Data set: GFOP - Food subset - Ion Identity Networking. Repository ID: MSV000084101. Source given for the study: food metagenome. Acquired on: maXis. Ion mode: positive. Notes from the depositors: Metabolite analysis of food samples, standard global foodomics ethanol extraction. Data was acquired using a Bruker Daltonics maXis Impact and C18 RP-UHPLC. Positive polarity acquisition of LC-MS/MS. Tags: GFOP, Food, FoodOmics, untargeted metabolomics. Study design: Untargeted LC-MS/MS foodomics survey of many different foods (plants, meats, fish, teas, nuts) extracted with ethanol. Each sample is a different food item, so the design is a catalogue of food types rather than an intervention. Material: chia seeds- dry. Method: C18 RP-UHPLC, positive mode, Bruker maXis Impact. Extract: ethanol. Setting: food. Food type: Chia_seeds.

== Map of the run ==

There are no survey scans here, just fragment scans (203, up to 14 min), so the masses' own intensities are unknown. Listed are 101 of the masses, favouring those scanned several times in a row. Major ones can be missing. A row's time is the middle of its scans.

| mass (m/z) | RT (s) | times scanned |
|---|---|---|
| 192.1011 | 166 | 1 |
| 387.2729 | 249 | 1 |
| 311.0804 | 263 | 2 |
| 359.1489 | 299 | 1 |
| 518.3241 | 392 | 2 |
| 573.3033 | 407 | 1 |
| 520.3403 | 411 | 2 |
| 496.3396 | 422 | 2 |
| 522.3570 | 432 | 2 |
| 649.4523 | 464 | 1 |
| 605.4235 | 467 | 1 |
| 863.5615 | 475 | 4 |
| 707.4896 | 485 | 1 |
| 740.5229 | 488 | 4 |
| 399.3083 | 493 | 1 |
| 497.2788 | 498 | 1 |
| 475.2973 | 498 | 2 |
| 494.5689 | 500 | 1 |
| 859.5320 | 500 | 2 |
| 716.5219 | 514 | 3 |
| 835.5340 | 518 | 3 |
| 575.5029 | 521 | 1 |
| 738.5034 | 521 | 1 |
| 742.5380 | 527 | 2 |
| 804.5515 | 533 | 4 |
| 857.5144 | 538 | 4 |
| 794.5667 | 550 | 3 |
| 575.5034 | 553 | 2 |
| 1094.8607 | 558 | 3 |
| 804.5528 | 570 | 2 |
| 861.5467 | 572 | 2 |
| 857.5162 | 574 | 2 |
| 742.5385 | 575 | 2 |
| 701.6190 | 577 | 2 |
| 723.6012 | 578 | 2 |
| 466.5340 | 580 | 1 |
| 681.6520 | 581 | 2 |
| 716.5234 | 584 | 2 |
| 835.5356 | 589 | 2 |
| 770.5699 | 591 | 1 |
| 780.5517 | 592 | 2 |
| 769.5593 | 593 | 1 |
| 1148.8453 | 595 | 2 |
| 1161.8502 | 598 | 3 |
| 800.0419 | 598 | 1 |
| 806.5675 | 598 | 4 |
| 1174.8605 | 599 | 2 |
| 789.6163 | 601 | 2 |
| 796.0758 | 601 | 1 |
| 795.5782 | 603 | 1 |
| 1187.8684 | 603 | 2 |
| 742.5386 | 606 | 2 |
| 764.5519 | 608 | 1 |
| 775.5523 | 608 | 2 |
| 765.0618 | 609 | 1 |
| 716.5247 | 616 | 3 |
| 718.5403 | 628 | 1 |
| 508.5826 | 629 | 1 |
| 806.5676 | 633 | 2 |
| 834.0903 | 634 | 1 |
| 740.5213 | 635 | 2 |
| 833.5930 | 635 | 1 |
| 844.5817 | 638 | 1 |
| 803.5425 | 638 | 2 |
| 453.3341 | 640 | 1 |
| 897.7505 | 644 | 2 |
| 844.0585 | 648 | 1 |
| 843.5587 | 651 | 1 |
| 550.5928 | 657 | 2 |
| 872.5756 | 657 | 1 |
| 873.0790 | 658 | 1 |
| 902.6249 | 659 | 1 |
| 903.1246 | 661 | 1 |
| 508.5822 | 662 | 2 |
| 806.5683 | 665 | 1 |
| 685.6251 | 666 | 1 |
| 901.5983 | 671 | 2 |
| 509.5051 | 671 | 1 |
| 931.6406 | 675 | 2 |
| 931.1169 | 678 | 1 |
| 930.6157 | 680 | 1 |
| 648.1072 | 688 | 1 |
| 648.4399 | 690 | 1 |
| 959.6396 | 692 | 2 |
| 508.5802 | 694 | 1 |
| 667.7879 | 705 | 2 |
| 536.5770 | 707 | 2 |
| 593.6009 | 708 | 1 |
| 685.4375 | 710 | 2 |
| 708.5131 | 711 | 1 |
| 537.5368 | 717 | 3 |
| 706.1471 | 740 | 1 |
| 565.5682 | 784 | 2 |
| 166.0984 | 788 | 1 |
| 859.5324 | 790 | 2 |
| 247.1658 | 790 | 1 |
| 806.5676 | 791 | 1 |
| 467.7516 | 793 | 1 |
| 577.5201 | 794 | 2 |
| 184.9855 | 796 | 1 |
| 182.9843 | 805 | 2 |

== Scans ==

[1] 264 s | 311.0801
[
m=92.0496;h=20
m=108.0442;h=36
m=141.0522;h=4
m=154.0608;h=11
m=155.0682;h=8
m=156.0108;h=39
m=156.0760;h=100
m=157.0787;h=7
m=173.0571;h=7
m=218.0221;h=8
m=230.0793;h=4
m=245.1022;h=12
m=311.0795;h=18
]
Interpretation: [M+H]+ of C12H14N4O4S, probably Sulfadimethoxine, COc1cc(NS(=O)(=O)c2ccc(N)cc2)nc(OC)n1. Estimated probability 0.79. Class: Benzene and substituted derivatives.
Ranked candidates for C12H14N4O4S [M+H]+:
  Sulfadimethoxine, COc1cc(NS(=O)(=O)c2ccc(N)cc2)nc(OC)n1: 0.79
  sulphamoprine, COc1cc(OC)nc(NS(=O)(=O)c2ccc(N)cc2)n1: 0.09
  Sulfadoxine, COc1ncnc(NS(=O)(=O)c2ccc(N)cc2)c1OC: 0.05
  not listed: 0.07

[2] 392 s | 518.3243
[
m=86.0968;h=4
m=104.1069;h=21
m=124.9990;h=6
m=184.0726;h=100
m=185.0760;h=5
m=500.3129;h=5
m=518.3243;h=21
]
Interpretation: Level 3: LPC 18:3 | C26H48NO7P | [M+H]+. The chain is known only by its carbons and double bonds.

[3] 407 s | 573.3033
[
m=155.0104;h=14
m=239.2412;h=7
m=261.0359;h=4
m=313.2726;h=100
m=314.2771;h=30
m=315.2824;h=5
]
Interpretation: Probably LPI 16:0, C25H49O12P, as [M+H]+. Estimated probability 0.90.

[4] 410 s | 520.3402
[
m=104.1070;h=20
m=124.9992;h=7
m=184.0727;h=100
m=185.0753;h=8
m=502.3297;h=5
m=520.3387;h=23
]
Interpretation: Assigned ions: 502.3297 C26H49NO6P+, 124.9992 C2H6O4P+, 104.1070 C5H14NO+. Fragments are those of a lysophosphatidylcholine. Mass fits LPC 18:2, C26H50NO7P, as [M+H]+.

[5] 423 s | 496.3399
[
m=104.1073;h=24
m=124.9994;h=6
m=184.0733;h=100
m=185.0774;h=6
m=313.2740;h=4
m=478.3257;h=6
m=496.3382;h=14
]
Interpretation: Assigned product ions: 124.9994 C2H6O4P+, 104.1073 C5H14NO+. lysophosphatidylcholine; LPC 16:0; C24H50NO7P; [M+H]+.

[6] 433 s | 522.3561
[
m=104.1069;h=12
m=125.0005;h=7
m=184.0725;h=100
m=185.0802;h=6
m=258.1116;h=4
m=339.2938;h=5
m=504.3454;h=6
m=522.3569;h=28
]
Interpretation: [M+H]+ of LPC 18:1, C26H52NO7P (rule-based lipid annotation).

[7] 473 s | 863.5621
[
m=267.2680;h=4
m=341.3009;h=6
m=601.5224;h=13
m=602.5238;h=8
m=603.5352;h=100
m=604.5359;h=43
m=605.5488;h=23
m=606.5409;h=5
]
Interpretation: Assigned ions: 605.5488 C39H73O4+, 603.5352 C39H71O4+. Likely formula C45H83O13P ([M+H]+, ion C45H84O13P+). Estimated probability 0.96. Class: Glycerophospholipids.

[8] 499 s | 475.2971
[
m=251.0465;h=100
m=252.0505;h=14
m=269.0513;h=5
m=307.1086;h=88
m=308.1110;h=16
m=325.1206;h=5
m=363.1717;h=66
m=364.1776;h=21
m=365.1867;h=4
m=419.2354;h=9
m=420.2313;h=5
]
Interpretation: Likely formula C28H43O4P ([M+H]+, ion C28H44O4P+). Estimated probability 0.90. Class: Organic phosphoric acids and derivatives.

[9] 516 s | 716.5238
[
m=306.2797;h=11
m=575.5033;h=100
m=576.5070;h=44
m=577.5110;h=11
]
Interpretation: [M+H]+ of PE 34:2, C39H74NO8P (rule-based lipid annotation). Only the total of carbons and double bonds is known.

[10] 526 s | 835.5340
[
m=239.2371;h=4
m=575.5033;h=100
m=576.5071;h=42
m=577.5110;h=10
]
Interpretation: Likely formula C43H79O13P ([M+H]+, ion C43H80O13P+). Estimated probability 0.94. Class: Glycerophospholipids.

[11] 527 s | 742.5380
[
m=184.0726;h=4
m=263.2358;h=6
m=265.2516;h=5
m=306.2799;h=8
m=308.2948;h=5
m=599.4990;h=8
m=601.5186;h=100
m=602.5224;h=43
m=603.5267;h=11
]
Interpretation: Lipid: PE 36:3 (C41H76NO8P, [M+H]+).

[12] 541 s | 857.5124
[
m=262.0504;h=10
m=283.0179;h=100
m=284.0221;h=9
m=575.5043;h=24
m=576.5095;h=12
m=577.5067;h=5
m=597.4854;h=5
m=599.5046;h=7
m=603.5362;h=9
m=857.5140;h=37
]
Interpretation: Likely formula C43H79O13P ([M+Na]+, ion C43H79NaO13P+). Estimated probability 0.97. Class: Glycerophospholipids.

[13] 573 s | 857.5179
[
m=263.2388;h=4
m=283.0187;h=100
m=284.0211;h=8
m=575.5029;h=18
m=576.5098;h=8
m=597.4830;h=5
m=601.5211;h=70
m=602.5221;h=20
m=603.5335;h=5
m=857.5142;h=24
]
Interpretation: Fragment formulas: 283.0187 C6H13NaO9P+, 263.2388 C18H31O+. Likely formula C43H79O13P ([M+Na]+, ion C43H79NaO13P+). Estimated probability 0.97. Class: Glycerophospholipids.

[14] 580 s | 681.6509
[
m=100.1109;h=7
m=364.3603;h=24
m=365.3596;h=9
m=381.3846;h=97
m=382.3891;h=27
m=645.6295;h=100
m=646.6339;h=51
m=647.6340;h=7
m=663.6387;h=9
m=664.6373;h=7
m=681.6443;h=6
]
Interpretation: Losses from the precursor: 2 H2O to 645.6295. Assigned product ions: 663.6387 C42H83N2O3+, 645.6295 C42H81N2O2+, 381.3846 C24H49N2O+, 100.1109 C6H14N+. Tentatively CCCCCCC(O)CCCCCCCCCCC(=O)NCCCCCCNC(=O)CCCCCCCCCCC(O)CCCCCC or a related isomer (C42H84N2O4, [M+H]+). Estimated probability 0.51. Class: Fatty Acyls.

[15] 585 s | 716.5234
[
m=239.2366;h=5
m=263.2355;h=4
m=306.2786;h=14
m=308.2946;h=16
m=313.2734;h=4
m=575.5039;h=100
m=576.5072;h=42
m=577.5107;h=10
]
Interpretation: Assigned ions: 575.5039 C37H67O4+, 308.2946 C20H38NO+, 306.2786 C20H36NO+, 239.2366 C16H31O+. Lipid: PE 34:2 (C39H74NO8P, [M+H]+). Only the total of carbons and double bonds is known.

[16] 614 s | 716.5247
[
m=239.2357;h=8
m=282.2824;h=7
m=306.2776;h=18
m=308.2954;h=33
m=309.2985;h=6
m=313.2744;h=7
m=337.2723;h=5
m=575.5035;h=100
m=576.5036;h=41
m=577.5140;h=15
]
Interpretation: phosphatidylethanolamine; PE 34:2; C39H74NO8P; [M+H]+.

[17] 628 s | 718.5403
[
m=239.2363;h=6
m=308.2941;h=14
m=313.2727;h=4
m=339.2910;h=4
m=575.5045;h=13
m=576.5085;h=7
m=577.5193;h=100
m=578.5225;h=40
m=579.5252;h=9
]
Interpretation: Fragment formulas: 577.5193 C37H69O4+, 576.5085 C33H71NO4P+, 575.5045 C37H67O4+, 339.2910 C21H39O3+, 308.2941 C20H38NO+, 239.2363 C16H31O+. Level 3: PE 34:1 | C39H76NO8P | [M+H]+.

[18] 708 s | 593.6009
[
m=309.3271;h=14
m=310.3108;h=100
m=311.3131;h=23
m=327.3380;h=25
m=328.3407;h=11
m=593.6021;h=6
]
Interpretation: [M+H]+ of C38H76N2O2; probably CCCCCCCCCCCCCCCCCC(=O)NCCNC(=O)CCCCCCCCCCCCCCCCC or a near isomer. Estimated probability 0.75. Class: Fatty Acyls.

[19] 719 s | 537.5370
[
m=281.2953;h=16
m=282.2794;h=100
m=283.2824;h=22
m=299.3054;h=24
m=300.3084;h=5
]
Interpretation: Tentatively N-[2-(hexadecanoylamino)ethyl]hexadecanamide, CCCCCCCCCCCCCCCC(=O)NCCNC(=O)CCCCCCCCCCCCCCC or a related isomer (C34H68N2O2, [M+H]+). Estimated probability 0.68. Class: Fatty Acyls.

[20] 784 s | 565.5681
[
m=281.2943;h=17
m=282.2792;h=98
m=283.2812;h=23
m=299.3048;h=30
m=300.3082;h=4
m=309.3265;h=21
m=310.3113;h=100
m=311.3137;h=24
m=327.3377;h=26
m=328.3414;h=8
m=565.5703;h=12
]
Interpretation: Fragments: 327.3377 C20H43N2O+, 310.3113 C20H40NO+, 299.3048 C18H39N2O+, 282.2792 C18H36NO+. [M+H]+ of C36H72N2O2; probably N-[2-(hexadecanoylamino)ethyl]octadecanamide, CCCCCCCCCCCCCCCCCC(=O)NCCNC(=O)CCCCCCCCCCCCCCC or a near isomer. Estimated probability 0.73. Class: Fatty Acyls.

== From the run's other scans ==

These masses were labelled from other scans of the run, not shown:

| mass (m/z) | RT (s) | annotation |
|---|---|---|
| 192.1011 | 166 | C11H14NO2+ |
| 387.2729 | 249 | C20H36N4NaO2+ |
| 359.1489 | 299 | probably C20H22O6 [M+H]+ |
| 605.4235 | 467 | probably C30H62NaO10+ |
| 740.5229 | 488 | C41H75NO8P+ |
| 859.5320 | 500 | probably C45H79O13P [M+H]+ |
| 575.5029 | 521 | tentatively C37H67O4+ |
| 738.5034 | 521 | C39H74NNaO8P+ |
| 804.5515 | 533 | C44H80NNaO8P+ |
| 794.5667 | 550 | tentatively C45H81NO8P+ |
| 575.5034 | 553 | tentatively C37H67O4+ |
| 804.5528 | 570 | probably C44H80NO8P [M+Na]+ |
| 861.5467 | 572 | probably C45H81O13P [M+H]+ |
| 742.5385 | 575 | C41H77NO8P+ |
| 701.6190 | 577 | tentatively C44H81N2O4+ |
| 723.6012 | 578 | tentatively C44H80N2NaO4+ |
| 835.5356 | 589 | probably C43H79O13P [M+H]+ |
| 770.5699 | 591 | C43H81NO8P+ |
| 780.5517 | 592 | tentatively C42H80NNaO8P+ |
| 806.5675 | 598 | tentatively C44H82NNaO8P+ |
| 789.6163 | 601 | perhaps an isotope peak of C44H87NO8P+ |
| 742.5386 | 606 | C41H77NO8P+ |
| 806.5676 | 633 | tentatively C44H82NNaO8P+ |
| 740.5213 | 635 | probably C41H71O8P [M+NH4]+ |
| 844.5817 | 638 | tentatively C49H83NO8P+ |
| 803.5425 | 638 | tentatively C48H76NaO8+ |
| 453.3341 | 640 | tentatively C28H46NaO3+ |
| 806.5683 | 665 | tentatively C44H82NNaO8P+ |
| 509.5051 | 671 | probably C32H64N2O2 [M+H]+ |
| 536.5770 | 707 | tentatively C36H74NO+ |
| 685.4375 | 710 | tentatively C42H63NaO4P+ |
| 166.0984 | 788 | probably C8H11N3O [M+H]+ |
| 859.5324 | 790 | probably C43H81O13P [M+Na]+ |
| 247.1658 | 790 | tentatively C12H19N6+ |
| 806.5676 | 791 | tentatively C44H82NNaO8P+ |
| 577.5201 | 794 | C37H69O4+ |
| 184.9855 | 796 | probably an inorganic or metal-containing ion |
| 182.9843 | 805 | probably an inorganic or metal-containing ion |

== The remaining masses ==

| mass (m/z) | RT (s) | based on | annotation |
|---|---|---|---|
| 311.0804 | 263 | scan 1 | likely Sulfadimethoxine, C12H14N4O4S [M+H]+, often an added standard |
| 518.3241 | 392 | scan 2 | LPC 18:3, C26H48NO7P [M+H]+ |
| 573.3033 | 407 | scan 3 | likely LPI 16:0, C25H49O12P [M+H]+ |
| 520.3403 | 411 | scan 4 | LPC 18:2, C26H50NO7P [M+H]+ |
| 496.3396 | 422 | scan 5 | LPC 16:0, C24H50NO7P [M+H]+ |
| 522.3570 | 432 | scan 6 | LPC 18:1, C26H52NO7P [M+H]+ |
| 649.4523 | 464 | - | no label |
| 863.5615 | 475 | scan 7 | probably C45H83O13P [M+H]+ |
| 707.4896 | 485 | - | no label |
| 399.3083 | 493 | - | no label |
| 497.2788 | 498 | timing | probably [M+Na]+ of the molecule that gives 475.2973 (C28H43O4P) |
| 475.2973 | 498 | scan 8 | probably C28H43O4P [M+H]+ |
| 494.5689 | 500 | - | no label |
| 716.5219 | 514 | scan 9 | PE 34:2, C39H74NO8P [M+H]+ |
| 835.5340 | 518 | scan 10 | probably C43H79O13P [M+H]+ |
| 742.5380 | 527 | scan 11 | PE 36:3, C41H76NO8P [M+H]+ |
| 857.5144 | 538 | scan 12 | probably C43H79O13P [M+Na]+ |
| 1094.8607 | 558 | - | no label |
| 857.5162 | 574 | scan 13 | probably C43H79O13P [M+Na]+ |
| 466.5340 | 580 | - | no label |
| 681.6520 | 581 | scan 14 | tentatively CCCCCCC(O)CCCCCCCCCCC(=O)NCCCCCCNC(=O)CCCCCCCCCCC(O)CCCCCC or an isomer, C42H84N2O4 [M+H]+, usually a lab contaminant |
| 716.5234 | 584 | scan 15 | PE 34:2, C39H74NO8P [M+H]+ |
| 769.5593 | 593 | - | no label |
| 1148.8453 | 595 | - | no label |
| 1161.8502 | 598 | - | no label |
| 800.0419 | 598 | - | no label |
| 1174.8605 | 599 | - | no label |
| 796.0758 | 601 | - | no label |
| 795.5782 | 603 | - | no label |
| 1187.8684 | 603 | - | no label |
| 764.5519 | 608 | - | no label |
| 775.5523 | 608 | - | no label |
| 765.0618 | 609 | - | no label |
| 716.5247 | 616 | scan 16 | PE 34:2, C39H74NO8P [M+H]+ |
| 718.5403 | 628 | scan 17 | PE 34:1, C39H76NO8P [M+H]+ |
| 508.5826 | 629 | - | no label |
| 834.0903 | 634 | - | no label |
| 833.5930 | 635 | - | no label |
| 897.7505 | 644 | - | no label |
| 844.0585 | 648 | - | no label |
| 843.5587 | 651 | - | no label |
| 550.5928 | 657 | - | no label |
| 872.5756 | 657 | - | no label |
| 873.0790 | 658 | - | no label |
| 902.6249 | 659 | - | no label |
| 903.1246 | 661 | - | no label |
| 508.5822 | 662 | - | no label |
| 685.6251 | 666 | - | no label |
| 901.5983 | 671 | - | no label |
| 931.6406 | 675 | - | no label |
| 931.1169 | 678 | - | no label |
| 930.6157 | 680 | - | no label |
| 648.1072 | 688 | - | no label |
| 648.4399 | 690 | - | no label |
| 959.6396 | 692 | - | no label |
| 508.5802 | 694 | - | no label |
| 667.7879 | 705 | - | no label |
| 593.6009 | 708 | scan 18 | likely CCCCCCCCCCCCCCCCCC(=O)NCCNC(=O)CCCCCCCCCCCCCCCCC or an isomer, C38H76N2O2 [M+H]+, usually a lab contaminant |
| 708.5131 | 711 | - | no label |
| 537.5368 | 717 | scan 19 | tentatively N-[2-(hexadecanoylamino)ethyl]hexadecanamide or an isomer, C34H68N2O2 [M+H]+, usually a lab contaminant |
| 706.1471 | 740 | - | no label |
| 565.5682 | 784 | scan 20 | likely N-[2-(hexadecanoylamino)ethyl]octadecanamide or an isomer, C36H72N2O2 [M+H]+, usually a lab contaminant |
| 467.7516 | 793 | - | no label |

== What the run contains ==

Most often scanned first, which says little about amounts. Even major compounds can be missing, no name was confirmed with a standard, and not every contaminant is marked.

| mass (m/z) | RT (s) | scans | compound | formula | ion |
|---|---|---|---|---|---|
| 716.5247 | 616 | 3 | PE 34:2 | C39H74NO8P | [M+H]+ |
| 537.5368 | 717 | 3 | tentatively N-[2-(hexadecanoylamino)ethyl]hexadecanamide or an isomer, usually a lab contaminant | C34H68N2O2 | [M+H]+ |
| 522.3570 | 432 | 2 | LPC 18:1 | C26H52NO7P | [M+H]+ |
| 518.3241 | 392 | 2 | LPC 18:3 | C26H48NO7P | [M+H]+ |
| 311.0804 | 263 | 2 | likely Sulfadimethoxine, often an added standard | C12H14N4O4S | [M+H]+ |
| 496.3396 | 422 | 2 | LPC 16:0 | C24H50NO7P | [M+H]+ |
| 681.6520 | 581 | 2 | tentatively CCCCCCC(O)CCCCCCCCCCC(=O)NCCCCCCNC(=O)CCCCCCCCCCC(O)CCCCCC or an isomer, usually a lab contaminant | C42H84N2O4 | [M+H]+ |
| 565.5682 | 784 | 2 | likely N-[2-(hexadecanoylamino)ethyl]octadecanamide or an isomer, usually a lab contaminant | C36H72N2O2 | [M+H]+ |
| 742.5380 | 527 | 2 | PE 36:3 | C41H76NO8P | [M+H]+ |
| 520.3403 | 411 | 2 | LPC 18:2 | C26H50NO7P | [M+H]+ |
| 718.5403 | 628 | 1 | PE 34:1 | C39H76NO8P | [M+H]+ |
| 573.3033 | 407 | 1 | likely LPI 16:0 | C25H49O12P | [M+H]+ |
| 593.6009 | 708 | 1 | likely CCCCCCCCCCCCCCCCCC(=O)NCCNC(=O)CCCCCCCCCCCCCCCCC or an isomer, usually a lab contaminant | C38H76N2O2 | [M+H]+ |